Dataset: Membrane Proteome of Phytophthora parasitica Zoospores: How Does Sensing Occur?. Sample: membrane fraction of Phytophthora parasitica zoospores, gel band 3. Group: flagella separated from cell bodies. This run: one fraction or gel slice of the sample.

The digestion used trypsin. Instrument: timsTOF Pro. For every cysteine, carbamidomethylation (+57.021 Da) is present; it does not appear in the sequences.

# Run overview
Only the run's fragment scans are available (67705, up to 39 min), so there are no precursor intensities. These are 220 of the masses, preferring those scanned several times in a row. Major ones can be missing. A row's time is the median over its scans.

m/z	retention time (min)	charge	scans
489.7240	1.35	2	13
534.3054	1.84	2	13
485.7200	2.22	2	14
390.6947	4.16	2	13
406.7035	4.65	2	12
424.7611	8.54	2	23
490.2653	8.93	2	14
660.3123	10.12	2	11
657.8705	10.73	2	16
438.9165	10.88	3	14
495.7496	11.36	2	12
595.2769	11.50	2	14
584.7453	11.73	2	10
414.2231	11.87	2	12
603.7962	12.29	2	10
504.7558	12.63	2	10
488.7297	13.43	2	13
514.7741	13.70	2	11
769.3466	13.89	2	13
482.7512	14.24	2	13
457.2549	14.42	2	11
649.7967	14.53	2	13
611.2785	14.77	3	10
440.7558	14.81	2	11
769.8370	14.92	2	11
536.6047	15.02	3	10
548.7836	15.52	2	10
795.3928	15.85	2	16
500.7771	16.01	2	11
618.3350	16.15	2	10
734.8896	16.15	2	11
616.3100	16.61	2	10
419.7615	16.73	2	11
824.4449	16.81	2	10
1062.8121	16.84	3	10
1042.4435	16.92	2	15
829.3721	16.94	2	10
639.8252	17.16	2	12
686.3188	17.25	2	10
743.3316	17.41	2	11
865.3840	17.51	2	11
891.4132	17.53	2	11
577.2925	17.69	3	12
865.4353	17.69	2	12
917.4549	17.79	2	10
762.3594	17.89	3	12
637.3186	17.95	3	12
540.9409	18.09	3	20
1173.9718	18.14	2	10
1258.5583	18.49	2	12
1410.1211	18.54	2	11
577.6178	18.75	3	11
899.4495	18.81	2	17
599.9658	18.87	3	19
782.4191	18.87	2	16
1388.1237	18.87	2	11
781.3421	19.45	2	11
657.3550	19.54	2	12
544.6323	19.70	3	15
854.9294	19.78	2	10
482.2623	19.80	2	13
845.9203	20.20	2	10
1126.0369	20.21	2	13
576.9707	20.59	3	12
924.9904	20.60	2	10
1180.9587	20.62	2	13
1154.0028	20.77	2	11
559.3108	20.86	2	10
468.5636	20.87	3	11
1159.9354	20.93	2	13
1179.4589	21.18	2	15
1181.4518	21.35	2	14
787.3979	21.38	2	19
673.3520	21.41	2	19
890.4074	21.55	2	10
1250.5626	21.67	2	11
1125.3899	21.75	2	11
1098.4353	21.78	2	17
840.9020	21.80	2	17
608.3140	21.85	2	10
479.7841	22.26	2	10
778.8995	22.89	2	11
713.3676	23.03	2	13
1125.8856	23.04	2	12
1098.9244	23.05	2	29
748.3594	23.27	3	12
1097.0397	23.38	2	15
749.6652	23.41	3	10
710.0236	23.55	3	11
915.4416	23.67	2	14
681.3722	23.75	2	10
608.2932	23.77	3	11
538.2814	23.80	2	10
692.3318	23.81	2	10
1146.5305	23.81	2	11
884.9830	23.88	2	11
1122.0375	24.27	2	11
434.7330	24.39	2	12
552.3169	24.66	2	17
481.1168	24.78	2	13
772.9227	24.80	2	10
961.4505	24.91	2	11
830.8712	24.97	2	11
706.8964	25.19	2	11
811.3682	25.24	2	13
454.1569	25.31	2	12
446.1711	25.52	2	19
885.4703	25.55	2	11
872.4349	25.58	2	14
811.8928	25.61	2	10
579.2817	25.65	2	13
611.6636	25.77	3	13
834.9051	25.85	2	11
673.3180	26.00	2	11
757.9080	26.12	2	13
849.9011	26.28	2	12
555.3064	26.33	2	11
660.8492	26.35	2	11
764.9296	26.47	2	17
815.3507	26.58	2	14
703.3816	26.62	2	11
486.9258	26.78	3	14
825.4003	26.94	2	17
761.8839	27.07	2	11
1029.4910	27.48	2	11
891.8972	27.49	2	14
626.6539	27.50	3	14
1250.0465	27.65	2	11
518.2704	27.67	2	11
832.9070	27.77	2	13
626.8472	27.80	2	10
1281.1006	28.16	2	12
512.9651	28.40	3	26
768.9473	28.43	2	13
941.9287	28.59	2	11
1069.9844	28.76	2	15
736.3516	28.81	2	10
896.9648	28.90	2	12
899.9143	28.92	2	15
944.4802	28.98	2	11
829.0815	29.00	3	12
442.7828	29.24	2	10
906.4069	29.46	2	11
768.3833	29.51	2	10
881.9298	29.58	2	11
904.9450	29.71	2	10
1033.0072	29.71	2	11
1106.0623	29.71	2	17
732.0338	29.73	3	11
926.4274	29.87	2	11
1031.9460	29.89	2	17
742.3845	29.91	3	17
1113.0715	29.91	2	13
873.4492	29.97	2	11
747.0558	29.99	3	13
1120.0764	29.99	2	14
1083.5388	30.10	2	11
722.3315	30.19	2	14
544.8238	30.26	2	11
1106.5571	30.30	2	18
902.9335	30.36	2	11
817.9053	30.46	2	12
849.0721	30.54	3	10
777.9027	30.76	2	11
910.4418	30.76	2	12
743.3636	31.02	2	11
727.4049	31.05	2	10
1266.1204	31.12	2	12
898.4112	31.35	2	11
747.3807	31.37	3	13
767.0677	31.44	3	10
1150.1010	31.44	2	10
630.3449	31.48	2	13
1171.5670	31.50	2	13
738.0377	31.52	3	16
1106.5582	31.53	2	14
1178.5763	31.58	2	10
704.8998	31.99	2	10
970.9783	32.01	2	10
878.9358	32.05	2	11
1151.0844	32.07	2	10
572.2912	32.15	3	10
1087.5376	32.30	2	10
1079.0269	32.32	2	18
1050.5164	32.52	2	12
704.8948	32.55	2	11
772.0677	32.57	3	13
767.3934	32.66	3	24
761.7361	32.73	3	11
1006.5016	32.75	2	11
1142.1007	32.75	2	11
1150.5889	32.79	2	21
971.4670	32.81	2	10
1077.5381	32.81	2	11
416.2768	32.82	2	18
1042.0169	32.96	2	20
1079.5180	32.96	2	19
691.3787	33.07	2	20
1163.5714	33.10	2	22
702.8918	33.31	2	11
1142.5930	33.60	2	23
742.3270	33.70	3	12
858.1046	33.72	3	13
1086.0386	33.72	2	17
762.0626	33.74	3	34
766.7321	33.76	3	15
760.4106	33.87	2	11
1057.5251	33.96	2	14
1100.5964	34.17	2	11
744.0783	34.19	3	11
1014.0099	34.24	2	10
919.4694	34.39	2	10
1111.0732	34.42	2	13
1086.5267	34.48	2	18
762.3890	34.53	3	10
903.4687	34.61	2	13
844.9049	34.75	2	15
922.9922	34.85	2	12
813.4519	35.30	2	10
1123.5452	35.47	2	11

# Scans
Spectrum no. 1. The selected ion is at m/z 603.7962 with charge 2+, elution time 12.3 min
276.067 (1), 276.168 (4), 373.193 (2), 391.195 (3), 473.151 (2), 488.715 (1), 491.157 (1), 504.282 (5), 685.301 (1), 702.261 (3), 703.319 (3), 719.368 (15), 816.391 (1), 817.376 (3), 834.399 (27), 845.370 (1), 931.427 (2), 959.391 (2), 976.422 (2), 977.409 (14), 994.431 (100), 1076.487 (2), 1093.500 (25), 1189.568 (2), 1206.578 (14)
Candidates:
1) IVCDNTLDTR, high
Fragment ions: 276.168 y2; 391.195 y3; 504.282 y4; 719.368 y6; 834.399 y7; 994.431 y8; 1093.500 y9; 373.193 b3; 703.319 b6; 816.391 b7; 931.427 b8; 817.376 y7-17; 976.422 y8-18; 977.409 y8-17; 488.715 y8-18(2+); 685.301 b6-18; 1206.578 p; 276.067 CD internal; 491.157 CDNT internal

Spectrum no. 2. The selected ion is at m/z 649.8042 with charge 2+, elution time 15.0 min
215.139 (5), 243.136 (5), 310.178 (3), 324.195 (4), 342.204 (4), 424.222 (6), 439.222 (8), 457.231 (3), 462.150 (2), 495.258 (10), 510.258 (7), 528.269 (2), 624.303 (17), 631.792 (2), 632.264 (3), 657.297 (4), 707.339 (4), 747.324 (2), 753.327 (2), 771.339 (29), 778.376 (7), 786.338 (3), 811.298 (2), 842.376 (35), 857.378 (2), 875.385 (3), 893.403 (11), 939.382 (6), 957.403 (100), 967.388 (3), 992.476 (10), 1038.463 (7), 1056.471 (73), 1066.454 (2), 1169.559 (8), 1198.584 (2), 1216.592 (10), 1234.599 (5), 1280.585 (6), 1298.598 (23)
Candidates:
1) ELVDAM(ox)EANYK, high
Fragment ions: 310.178 y2; 424.222 y3; 495.258 y4; 624.303 y5; 771.339 y6; 842.376 y7; 957.403 y8; 1056.471 y9; 1169.559 y10; 243.136 b2; 342.204 b3; 457.231 b4; 528.269 b5; 875.385 b8; 707.339 y6-64; 753.327 y6-18; 778.376 y7-64; 893.403 y8-64; 992.476 y9-64; 1038.463 y9-18; 324.195 b3-18; 439.222 b4-18; 510.258 b5-18; 657.297 b6-18; 786.338 b7-18; 857.378 b8-18; 215.139 a2; 1298.598 p

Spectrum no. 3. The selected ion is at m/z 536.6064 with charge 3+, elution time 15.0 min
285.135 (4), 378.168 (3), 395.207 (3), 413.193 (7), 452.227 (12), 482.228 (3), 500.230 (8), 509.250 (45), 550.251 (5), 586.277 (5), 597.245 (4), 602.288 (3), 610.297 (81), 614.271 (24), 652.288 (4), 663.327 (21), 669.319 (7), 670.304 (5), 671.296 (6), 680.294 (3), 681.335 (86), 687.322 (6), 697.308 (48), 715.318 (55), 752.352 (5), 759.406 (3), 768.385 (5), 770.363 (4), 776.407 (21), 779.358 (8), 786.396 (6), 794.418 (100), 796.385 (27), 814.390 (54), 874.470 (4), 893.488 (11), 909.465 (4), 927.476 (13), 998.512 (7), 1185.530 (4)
Candidates:
1) FHTNNTVLATGGYGR, high
Fragment ions: 395.207 y3; 452.227 y4; 509.250 y5; 610.297 y6; 681.335 y7; 794.418 y8; 893.488 y9; 285.135 b2; 500.230 b4; 614.271 b5; 715.318 b6; 814.390 b7; 927.476 b8; 998.512 b9; 663.327 y7-18; 776.407 y8-18; 597.245 b5-17; 697.308 b6-18; 796.385 b7-18; 909.465 b8-18; 586.277 a5; 687.322 a6; 786.396 a7

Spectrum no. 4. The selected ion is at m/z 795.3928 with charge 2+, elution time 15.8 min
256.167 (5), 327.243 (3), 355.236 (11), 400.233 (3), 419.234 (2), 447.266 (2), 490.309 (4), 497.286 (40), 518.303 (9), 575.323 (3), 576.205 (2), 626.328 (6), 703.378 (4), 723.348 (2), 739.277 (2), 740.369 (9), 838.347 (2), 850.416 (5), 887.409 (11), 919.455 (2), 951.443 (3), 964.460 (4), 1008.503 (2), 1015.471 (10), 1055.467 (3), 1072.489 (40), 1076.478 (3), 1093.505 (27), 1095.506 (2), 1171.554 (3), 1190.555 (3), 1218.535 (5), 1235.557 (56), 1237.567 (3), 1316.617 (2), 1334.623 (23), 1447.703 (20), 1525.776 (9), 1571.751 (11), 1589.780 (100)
Candidates:
1) AALVYGQM(ox)NEPPGAR, high
Fragment ions: 400.233 y4; 497.286 y5; 626.328 y6; 740.369 y7; 887.409 y8; 1015.471 y9; 1072.489 y10; 1235.557 y11; 1334.623 y12; 1447.703 y13; 256.167 b3; 355.236 b4; 518.303 b5; 575.323 b6; 703.378 b7; 850.416 b8; 964.460 b9; 1093.505 b10; 1190.555 b11; 723.348 y7-17; 1055.467 y10-17; 1171.554 y11-64; 1218.535 y11-17; 1316.617 y12-18; 1076.478 b10-17; 327.243 a4; 490.309 a5; 1589.780 p; 447.266 ALVY internal

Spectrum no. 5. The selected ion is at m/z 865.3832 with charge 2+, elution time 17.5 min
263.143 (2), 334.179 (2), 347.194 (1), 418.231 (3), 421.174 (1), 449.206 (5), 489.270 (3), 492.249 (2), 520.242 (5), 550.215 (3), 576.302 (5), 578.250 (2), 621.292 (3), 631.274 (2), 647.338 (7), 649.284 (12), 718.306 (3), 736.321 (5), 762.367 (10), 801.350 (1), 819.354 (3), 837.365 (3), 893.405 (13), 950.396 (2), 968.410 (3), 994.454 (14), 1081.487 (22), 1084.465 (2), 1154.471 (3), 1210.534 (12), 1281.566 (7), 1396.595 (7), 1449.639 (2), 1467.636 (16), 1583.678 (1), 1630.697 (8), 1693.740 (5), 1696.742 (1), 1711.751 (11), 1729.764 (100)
Candidates:
1) VYADAESTMDASAAEAK, high
Fragment ions: 347.194 y3; 418.231 y4; 489.270 y5; 576.302 y6; 647.338 y7; 762.367 y8; 893.405 y9; 994.454 y10; 1081.487 y11; 1210.534 y12; 1281.566 y13; 1396.595 y14; 1467.636 y15; 1630.697 y16; 263.143 b2; 334.179 b3; 449.206 b4; 520.242 b5; 649.284 b6; 736.321 b7; 837.365 b8; 968.410 b9; 1154.471 b11; 631.274 b6-18; 718.306 b7-18; 819.354 b8-18; 950.396 b9-18; 492.249 a5; 621.292 a6; 1729.764 p; 421.174 YADA internal

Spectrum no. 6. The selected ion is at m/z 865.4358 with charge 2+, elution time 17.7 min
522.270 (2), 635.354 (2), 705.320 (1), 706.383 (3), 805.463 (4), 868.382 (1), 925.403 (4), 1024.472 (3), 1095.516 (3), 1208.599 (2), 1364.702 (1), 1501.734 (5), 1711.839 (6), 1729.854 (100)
Candidates:
1) LDHGVLAVGYGSDNGQK, high
Fragment ions: 705.320 y7; 868.382 y8; 925.403 y9; 1024.472 y10; 1095.516 y11; 1208.599 y12; 1364.702 y14; 1501.734 y15; 522.270 b5; 635.354 b6; 706.383 b7; 805.463 b8; 1729.854 p

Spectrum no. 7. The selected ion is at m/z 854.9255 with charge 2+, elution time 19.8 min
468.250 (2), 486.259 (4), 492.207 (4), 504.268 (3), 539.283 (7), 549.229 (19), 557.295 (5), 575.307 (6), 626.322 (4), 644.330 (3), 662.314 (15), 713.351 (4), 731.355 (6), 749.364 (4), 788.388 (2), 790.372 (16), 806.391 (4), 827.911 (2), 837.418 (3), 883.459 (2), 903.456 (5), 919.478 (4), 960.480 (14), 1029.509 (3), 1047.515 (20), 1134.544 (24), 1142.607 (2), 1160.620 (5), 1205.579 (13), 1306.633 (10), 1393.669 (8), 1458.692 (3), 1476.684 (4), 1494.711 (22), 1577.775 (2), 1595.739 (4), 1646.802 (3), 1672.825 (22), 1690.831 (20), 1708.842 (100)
Candidates:
1) LTTSTASSGLQLGSDDR, high
Fragment ions: 492.207 y4; 549.229 y5; 662.314 y6; 790.372 y7; 903.456 y8; 960.480 y9; 1134.544 y11; 1205.579 y12; 1306.633 y13; 1393.669 y14; 1494.711 y15; 504.268 b5; 575.307 b6; 749.364 b8; 806.391 b9; 919.478 b10; 1160.620 b12; 486.259 b5-18; 557.295 b6-18; 644.330 b7-18; 731.355 b8-18; 788.388 b9-18; 1142.607 b12-18; 1708.842 p

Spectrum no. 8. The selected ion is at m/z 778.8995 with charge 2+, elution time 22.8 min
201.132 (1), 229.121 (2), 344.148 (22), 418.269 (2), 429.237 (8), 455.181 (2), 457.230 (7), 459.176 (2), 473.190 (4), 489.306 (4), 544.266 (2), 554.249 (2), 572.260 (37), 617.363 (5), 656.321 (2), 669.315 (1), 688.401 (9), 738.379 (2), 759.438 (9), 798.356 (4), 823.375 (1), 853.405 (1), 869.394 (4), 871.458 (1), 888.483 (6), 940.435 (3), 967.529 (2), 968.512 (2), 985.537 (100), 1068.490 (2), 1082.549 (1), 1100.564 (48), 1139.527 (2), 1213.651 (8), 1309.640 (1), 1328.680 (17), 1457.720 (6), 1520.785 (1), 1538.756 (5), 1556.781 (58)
Candidates:
1) VEDIDPEAAQAGLTK, high
Fragment ions: 418.269 y4; 489.306 y5; 617.363 y6; 688.401 y7; 759.438 y8; 888.483 y9; 985.537 y10; 1100.564 y11; 1213.651 y12; 1328.680 y13; 1457.720 y14; 229.121 b2; 344.148 b3; 457.230 b4; 572.260 b5; 669.315 b6; 798.356 b7; 869.394 b8; 940.435 b9; 1068.490 b10; 1139.527 b11; 1309.640 b13; 871.458 y9-17; 967.529 y10-18; 968.512 y10-17; 1082.549 y11-18; 554.249 b5-18; 429.237 a4; 544.266 a5; 1556.781 p; 473.190 EDID internal

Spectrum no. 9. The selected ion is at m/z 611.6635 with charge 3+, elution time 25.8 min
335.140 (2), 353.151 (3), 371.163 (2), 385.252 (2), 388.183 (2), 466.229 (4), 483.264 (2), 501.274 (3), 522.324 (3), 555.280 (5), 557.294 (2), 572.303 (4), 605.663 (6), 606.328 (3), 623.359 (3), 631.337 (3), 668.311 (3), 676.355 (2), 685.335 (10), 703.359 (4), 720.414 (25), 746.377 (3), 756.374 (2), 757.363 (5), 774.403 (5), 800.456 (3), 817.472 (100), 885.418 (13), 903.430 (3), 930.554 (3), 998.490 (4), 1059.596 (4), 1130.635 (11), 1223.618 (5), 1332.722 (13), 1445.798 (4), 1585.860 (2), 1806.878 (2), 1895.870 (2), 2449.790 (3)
Candidates:
1) QASTIAMAELPPTHPIR, high
Fragment ions: 385.252 y3; 522.324 y4; 623.359 y5; 720.414 y6; 817.472 y7; 930.554 y8; 1059.596 y9; 1130.635 y10; 631.337 y11(2+); 1332.722 y12; 1445.798 y13; 388.183 b4; 501.274 b5; 572.303 b6; 903.430 b9; 606.328 y5-17; 800.456 y7-17; 371.163 b4-17; 483.264 b5-18; 555.280 b6-17; 685.335 b7-18; 756.374 b8-18; 757.363 b8-17; 885.418 b9-18; 998.490 b10-18; 605.663 p-18(3+)

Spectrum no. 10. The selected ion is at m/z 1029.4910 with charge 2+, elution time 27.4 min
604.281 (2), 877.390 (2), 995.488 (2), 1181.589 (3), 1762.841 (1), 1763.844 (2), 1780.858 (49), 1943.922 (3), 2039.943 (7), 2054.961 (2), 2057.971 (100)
Candidates:
1) NYPGTACISVNNYGDVVSK, fairly high
Fragment ions: 995.488 y9; 1181.589 y11; 1780.858 y17; 1943.922 y18; 604.281 b6; 877.390 b8; 1762.841 y17-18; 1763.844 y17-17; 2057.971 p

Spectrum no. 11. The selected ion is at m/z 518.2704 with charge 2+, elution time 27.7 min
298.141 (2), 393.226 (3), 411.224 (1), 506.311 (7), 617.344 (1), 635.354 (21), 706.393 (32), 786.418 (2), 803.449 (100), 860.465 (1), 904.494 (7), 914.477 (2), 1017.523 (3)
Candidates:
1) MTPAEIFAR, high
Fragment ions: 393.226 y3; 506.311 y4; 635.354 y5; 706.393 y6; 803.449 y7; 904.494 y8; 617.344 y5-18; 786.418 y7-17; 298.141 PAE internal; 411.224 PAEI internal

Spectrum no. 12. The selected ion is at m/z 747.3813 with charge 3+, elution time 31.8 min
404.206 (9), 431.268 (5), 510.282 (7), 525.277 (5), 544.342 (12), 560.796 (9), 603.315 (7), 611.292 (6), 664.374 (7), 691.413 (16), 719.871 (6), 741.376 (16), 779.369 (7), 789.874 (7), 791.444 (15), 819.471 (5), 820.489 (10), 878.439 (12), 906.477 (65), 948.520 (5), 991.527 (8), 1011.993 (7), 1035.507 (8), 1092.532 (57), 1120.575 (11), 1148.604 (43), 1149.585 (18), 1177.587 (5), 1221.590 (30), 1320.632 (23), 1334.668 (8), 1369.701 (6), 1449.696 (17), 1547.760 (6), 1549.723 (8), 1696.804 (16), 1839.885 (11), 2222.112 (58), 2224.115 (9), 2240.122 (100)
Candidates:
1) GLPPPEPAFIHNYVFDRN(deam)R, low
2) GLPPPEPAFIHN(deam)YVFDRNR, very low
The peaks do not settle the modification site.
Fragment ions (top candidate): 404.206 y6(2+); 1221.590 y9; 611.292 y9(2+); 1334.668 y10; 741.376 y11(2+); 1035.507 y17(2+); 906.477 b9; 1120.575 p(2+)

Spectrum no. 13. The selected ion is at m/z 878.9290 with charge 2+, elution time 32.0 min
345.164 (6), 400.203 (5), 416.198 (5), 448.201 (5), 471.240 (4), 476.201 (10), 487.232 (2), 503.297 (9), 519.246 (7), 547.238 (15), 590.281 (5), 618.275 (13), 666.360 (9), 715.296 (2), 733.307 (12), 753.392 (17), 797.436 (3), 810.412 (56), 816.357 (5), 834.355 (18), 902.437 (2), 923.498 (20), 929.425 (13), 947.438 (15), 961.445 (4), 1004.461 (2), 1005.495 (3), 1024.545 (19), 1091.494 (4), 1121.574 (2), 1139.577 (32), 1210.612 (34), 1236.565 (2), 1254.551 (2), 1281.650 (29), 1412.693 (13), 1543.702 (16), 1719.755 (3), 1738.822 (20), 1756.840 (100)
Candidates:
1) GGVMMAADTLGSYGSLAR, high
Fragment ions: 503.297 y5; 666.360 y6; 753.392 y7; 810.412 y8; 923.498 y9; 1024.545 y10; 1139.577 y11; 1210.612 y12; 1281.650 y13; 1412.693 y14; 345.164 b4; 476.201 b5; 547.238 b6; 618.275 b7; 733.307 b8; 834.355 b9; 947.438 b10; 1004.461 b11; 1091.494 b12; 1254.551 b13; 1121.574 y11-18; 715.296 b8-18; 929.425 b10-18; 519.246 a6; 590.281 a7; 1756.840 p

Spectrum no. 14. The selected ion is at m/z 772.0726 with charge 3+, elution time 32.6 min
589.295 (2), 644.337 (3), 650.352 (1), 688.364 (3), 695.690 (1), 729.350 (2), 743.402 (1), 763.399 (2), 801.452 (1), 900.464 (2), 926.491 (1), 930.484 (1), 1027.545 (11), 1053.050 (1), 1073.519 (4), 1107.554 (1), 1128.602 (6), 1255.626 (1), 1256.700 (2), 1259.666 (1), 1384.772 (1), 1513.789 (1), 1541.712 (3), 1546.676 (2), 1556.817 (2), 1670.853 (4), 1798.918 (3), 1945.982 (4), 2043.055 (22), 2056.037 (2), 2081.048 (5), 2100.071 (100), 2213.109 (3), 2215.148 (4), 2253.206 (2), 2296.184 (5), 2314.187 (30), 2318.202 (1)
Candidates:
1) TIGPFQDALDKTPELVEQANK, high
Fragment ions: 589.295 y5; 688.364 y6; 801.452 y7; 930.484 y8; 1027.545 y9; 1128.602 y10; 1256.700 y11; 1670.853 y15; 1798.918 y16; 1945.982 y17; 2043.055 y18; 2100.071 y19; 2213.109 y20; 644.337 b6; 2314.187 p

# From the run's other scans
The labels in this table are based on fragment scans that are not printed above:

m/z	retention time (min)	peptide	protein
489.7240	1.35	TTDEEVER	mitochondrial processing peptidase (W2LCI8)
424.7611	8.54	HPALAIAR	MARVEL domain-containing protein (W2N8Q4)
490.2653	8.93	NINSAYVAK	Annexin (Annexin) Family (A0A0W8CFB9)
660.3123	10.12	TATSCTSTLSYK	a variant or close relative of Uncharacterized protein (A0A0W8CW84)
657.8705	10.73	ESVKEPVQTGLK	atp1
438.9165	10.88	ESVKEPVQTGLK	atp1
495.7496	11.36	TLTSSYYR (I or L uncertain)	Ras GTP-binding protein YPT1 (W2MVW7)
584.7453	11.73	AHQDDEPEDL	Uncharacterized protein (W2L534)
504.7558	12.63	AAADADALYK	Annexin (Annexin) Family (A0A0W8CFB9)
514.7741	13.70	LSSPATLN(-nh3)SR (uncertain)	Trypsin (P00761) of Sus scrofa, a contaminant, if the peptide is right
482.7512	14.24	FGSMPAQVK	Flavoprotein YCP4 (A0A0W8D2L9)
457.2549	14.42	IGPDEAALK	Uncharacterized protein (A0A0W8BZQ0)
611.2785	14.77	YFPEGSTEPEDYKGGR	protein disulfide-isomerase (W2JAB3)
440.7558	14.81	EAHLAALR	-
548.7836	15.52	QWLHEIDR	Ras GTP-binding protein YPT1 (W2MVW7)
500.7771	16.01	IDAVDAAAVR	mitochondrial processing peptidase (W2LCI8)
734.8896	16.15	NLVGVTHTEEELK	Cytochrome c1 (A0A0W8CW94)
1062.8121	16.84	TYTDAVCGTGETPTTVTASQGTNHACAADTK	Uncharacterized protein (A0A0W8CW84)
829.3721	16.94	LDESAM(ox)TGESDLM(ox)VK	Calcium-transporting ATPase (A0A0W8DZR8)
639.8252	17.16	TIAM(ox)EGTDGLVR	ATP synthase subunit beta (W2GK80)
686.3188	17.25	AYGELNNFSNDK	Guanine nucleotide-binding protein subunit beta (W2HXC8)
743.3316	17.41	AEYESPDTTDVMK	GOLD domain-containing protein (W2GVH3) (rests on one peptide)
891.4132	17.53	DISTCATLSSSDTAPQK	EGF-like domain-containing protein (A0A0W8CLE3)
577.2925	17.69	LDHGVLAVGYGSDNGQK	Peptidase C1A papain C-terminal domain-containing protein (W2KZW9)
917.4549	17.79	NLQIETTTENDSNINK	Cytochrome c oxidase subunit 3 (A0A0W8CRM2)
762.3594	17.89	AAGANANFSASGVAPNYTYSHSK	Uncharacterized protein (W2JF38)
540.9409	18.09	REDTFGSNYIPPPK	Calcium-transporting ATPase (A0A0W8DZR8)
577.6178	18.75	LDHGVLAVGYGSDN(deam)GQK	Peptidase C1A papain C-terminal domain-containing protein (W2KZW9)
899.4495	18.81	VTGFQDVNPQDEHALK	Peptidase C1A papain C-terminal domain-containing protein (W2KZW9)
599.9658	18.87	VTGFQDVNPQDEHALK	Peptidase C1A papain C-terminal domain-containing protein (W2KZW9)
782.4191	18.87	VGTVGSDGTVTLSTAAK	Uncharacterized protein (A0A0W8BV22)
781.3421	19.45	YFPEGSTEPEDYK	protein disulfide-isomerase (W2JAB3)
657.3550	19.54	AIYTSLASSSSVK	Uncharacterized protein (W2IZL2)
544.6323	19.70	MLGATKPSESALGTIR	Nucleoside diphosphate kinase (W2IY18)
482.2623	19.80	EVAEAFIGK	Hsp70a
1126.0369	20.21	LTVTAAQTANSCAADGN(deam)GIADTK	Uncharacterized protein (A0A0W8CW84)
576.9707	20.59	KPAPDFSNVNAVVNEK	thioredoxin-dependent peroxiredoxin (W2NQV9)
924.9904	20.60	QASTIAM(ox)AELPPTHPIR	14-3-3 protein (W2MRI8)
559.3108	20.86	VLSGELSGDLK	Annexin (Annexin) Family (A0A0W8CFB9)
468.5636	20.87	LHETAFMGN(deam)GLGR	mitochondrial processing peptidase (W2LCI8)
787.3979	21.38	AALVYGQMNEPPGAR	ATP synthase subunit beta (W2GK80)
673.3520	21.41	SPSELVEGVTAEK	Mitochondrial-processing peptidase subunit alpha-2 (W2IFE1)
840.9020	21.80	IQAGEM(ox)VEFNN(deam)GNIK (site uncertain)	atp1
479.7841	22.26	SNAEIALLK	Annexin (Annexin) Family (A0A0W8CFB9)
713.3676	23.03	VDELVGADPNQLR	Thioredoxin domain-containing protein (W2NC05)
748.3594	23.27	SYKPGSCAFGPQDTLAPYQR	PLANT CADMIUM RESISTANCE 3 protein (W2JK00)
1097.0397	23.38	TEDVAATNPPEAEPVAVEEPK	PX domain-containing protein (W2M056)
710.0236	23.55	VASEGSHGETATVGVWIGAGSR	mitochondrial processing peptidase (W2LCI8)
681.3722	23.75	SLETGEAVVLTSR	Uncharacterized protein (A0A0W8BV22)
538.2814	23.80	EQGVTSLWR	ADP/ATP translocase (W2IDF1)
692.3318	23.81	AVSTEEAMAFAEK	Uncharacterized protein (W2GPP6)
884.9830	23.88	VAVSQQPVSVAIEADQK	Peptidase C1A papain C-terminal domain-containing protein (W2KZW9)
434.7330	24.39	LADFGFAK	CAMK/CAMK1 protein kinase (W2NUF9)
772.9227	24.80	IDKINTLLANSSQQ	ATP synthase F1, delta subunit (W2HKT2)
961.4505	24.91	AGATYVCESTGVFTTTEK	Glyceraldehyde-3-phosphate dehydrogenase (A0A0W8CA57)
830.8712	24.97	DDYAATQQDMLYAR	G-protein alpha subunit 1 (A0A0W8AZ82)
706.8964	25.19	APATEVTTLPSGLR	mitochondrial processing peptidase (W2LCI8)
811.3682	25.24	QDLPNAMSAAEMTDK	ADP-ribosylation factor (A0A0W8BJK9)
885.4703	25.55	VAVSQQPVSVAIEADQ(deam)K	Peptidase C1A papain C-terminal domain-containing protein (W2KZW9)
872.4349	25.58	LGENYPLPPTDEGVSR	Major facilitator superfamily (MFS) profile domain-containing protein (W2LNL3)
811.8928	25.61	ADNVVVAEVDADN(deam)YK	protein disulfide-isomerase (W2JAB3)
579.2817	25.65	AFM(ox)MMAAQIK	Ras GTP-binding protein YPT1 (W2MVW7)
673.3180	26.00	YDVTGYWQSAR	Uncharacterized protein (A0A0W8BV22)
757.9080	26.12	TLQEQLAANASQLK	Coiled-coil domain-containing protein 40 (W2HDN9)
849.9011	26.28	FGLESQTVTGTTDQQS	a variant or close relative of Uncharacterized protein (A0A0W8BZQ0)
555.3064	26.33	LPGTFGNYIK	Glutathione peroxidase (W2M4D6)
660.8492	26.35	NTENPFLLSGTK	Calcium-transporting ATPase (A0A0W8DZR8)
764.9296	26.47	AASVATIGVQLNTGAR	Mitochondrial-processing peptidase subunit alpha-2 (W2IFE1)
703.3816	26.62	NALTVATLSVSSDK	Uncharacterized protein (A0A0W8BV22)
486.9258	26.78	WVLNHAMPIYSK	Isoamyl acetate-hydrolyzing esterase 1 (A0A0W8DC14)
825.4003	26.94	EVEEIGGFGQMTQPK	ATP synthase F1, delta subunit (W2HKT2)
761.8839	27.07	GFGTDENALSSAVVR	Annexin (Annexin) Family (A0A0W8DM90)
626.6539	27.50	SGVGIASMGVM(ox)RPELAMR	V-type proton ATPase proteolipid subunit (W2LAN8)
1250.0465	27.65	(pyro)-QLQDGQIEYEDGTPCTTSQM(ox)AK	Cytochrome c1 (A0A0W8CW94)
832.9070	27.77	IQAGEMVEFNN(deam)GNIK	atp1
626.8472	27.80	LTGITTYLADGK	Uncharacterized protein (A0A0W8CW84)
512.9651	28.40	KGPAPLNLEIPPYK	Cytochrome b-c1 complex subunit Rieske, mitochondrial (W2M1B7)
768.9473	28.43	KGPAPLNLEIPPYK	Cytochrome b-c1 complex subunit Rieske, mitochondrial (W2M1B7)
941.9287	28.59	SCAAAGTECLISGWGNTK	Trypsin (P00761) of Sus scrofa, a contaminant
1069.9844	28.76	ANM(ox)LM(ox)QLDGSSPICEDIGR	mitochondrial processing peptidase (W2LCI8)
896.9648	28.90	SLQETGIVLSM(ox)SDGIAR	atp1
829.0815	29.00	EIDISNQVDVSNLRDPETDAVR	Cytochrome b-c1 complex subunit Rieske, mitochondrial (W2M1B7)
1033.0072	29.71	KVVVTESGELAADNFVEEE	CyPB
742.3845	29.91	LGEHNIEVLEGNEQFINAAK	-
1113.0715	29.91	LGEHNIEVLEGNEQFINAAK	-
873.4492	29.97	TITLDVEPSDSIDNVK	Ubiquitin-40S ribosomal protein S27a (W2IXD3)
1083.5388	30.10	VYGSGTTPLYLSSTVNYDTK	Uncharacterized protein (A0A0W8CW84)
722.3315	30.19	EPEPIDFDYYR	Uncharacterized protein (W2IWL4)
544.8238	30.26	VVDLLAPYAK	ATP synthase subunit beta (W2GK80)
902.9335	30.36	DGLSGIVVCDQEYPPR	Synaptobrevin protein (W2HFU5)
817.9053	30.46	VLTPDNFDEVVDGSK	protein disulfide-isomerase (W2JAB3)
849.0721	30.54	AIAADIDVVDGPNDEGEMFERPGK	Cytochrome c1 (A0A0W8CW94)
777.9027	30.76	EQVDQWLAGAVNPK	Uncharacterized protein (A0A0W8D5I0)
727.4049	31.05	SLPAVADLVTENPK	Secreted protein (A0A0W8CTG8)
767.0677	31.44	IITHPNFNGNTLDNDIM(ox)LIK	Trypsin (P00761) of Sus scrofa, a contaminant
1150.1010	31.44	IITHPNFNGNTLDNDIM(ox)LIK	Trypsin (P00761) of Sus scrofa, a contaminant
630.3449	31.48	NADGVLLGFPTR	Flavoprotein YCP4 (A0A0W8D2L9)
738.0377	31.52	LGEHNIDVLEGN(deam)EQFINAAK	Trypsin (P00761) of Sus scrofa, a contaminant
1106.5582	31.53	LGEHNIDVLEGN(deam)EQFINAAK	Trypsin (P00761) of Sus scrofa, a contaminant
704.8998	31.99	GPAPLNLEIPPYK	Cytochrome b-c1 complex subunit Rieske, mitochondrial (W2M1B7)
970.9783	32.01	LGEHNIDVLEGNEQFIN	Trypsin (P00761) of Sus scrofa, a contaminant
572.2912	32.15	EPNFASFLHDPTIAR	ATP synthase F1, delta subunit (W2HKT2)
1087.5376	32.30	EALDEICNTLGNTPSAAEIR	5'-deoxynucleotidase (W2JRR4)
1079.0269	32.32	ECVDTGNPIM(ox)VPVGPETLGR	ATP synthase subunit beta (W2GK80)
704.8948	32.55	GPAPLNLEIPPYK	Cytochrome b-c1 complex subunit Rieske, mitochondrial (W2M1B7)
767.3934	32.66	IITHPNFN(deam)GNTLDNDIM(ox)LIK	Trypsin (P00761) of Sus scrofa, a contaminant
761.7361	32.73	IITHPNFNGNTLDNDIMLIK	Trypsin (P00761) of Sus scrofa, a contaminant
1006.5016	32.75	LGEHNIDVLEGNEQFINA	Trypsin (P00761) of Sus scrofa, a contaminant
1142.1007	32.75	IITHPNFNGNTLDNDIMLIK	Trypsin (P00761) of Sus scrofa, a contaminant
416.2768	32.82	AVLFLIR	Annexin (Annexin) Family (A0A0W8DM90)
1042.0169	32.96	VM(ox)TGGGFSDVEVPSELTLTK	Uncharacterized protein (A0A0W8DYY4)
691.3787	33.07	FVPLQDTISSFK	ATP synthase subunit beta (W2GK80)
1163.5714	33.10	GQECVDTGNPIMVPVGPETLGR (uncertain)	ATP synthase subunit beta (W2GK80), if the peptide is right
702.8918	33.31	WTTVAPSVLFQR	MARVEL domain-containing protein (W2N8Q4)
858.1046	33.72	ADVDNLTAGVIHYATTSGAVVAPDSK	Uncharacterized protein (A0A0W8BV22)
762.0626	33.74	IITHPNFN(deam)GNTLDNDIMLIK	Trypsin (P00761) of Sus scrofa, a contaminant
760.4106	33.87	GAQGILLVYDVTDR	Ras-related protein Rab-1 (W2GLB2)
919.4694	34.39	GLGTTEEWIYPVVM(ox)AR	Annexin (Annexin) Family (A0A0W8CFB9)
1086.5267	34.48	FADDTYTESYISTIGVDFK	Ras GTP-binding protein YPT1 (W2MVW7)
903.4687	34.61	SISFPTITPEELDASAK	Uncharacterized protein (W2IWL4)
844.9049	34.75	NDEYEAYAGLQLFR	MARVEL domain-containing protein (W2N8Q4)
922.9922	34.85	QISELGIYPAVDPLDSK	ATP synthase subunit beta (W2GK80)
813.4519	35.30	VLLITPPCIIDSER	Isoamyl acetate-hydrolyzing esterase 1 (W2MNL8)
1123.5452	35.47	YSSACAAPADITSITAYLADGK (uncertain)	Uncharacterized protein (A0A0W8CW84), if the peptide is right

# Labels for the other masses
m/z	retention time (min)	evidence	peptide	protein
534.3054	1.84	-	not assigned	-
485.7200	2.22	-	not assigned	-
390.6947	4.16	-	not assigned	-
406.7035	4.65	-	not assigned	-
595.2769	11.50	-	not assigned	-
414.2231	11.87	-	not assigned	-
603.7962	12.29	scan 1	IVCDNTLDTR	ATP synthase (E/31 kDa) subunit (W2IVP1)
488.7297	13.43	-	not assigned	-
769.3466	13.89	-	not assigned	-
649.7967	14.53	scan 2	ELVDAM(ox)EANYK	Uncharacterized protein (W2IWL4)
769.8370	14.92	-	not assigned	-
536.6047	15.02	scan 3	FHTNNTVLATGGYGR	Succinate dehydrogenase [ubiquinone] flavoprotein subunit, mitochondrial (W2M498)
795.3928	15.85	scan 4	AALVYGQM(ox)NEPPGAR	ATP synthase subunit beta (W2GK80)
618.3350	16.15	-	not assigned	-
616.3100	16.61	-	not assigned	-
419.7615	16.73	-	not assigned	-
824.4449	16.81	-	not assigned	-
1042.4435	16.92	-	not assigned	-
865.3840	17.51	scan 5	VYADAESTMDASAAEAK	Uncharacterized protein (W2MLH1)
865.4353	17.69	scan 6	LDHGVLAVGYGSDNGQK	Peptidase C1A papain C-terminal domain-containing protein (W2KZW9)
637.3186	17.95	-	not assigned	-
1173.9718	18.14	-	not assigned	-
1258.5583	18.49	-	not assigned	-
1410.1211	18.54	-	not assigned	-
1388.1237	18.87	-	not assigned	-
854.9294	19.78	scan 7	LTTSTASSGLQLGSDDR	Mitochondrial-processing peptidase subunit alpha-2 (W2IFE1)
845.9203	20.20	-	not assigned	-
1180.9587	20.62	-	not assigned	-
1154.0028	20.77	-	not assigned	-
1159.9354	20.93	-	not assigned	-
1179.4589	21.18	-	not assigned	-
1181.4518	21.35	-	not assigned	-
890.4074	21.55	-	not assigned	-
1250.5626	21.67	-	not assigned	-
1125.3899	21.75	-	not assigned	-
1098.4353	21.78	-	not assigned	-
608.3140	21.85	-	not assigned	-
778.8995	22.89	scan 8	VEDIDPEAAQAGLTK	Flavohemoprotein (A0A0W8DFR4)
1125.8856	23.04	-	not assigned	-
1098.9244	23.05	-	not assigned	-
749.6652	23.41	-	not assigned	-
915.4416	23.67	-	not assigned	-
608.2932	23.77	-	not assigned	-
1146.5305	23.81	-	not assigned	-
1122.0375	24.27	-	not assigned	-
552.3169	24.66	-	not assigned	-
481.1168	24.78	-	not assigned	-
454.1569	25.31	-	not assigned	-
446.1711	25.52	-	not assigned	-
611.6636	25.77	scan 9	QASTIAMAELPPTHPIR	14-3-3 protein (W2MRI8)
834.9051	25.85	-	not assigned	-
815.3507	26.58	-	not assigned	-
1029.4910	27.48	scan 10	NYPGTACISVNNYGDVVSK	Tenascin-X (W2J8M9)
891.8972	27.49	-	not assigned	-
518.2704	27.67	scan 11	MTPAEIFAR	mitochondrial processing peptidase (W2LCI8)
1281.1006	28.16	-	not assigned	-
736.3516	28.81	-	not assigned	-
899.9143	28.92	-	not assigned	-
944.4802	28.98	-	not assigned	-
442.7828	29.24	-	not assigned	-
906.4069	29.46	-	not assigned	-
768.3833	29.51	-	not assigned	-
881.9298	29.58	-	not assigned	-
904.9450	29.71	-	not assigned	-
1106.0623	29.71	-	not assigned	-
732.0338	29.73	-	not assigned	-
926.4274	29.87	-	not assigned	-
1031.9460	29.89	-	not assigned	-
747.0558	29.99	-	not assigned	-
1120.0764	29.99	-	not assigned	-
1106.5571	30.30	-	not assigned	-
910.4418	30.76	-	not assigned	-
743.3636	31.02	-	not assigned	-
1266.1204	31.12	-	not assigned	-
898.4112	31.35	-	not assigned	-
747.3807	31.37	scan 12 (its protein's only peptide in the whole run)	GLPPPEPAFIHNYVFDRN(deam)R (only a guess)	alcohol dehydrogenase (A0A0W8DFR3), if the peptide is right (rests on one peptide)
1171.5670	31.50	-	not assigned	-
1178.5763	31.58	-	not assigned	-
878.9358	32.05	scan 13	GGVMMAADTLGSYGSLAR	Proteasome subunit beta (W2MSG2)
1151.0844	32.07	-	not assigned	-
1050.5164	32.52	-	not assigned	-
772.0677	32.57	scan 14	TIGPFQDALDKTPELVEQANK	Glutaredoxin-2 (A0A0W8CD29)
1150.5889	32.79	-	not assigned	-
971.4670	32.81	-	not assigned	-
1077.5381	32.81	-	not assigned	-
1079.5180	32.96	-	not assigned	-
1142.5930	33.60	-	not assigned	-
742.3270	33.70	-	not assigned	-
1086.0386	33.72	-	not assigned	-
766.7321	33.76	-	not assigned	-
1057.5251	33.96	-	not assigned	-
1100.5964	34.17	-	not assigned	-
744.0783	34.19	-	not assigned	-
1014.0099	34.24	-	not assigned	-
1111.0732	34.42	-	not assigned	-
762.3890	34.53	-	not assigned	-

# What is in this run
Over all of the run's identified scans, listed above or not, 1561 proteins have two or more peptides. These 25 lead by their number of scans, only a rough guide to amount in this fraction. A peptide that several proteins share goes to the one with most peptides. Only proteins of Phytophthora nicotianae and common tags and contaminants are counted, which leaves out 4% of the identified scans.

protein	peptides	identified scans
Trypsin (P00761, Sus scrofa), a common contaminant	69	618
ATP synthase subunit beta (AM587_10013144, W2GK80)	82	474
Uncharacterized protein (AM587_10004340, A0A0W8CW84)	160	422
mitochondrial processing peptidase (AM587_10010230, W2LCI8)	79	392
ATP synthase subunit alpha (atp1, A0A222AK68)	57	284
MARVEL domain-containing protein (L914_10627, W2N8Q4)	49	251
Mitochondrial-processing peptidase subunit alpha-2 (AM587_10016990, W2IFE1)	58	228
Cytochrome c1 (AM587_10009228, A0A0W8CW94)	43	227
Annexin (Annexin) Family (AM588_10000439, A0A0W8CFB9)	43	215
Ras GTP-binding protein YPT1 (AM587_10017459, W2MVW7)	35	215
Cytochrome b-c1 complex subunit Rieske, mitochondrial (AM587_10011233, W2M1B7)	38	201
Uncharacterized protein (AM587_10008044, A0A0W8BV22)	65	193
Calcium-transporting ATPase (AM587_10007130, A0A0W8DZR8)	46	190
Peptidase C1A papain C-terminal domain-containing protein (L917_10703, W2KZW9)	28	179
protein disulfide-isomerase (L916_06093, W2JAB3)	31	162
Secreted protein (AM587_10007727, A0A0W8CTG8)	42	161
Annexin (Annexin) Family (AM587_10006581, A0A0W8DM90)	41	148
Uncharacterized protein (L914_16212, W2MLH1)	42	144
Succinate dehydrogenase [ubiquinone] flavoprotein subunit, mitochondrial (L917_00156, W2M498)	35	138
Cation-transporting P-type ATPase N-terminal domain-containing protein (L916_05273, W2JFA5)	46	136
Isoamyl acetate-hydrolyzing esterase 1 (AM587_10002105, A0A0W8DC14)	20	135
Uncharacterized protein (L914_09889, W2IWL4)	19	134
14-3-3 protein (AM587_10008175, W2MRI8)	22	133
ADP-ribosylation factor (AM587_10016134, A0A0W8BJK9)	18	132
Guanine nucleotide-binding protein subunit beta (L916_20344, W2HXC8)	32	130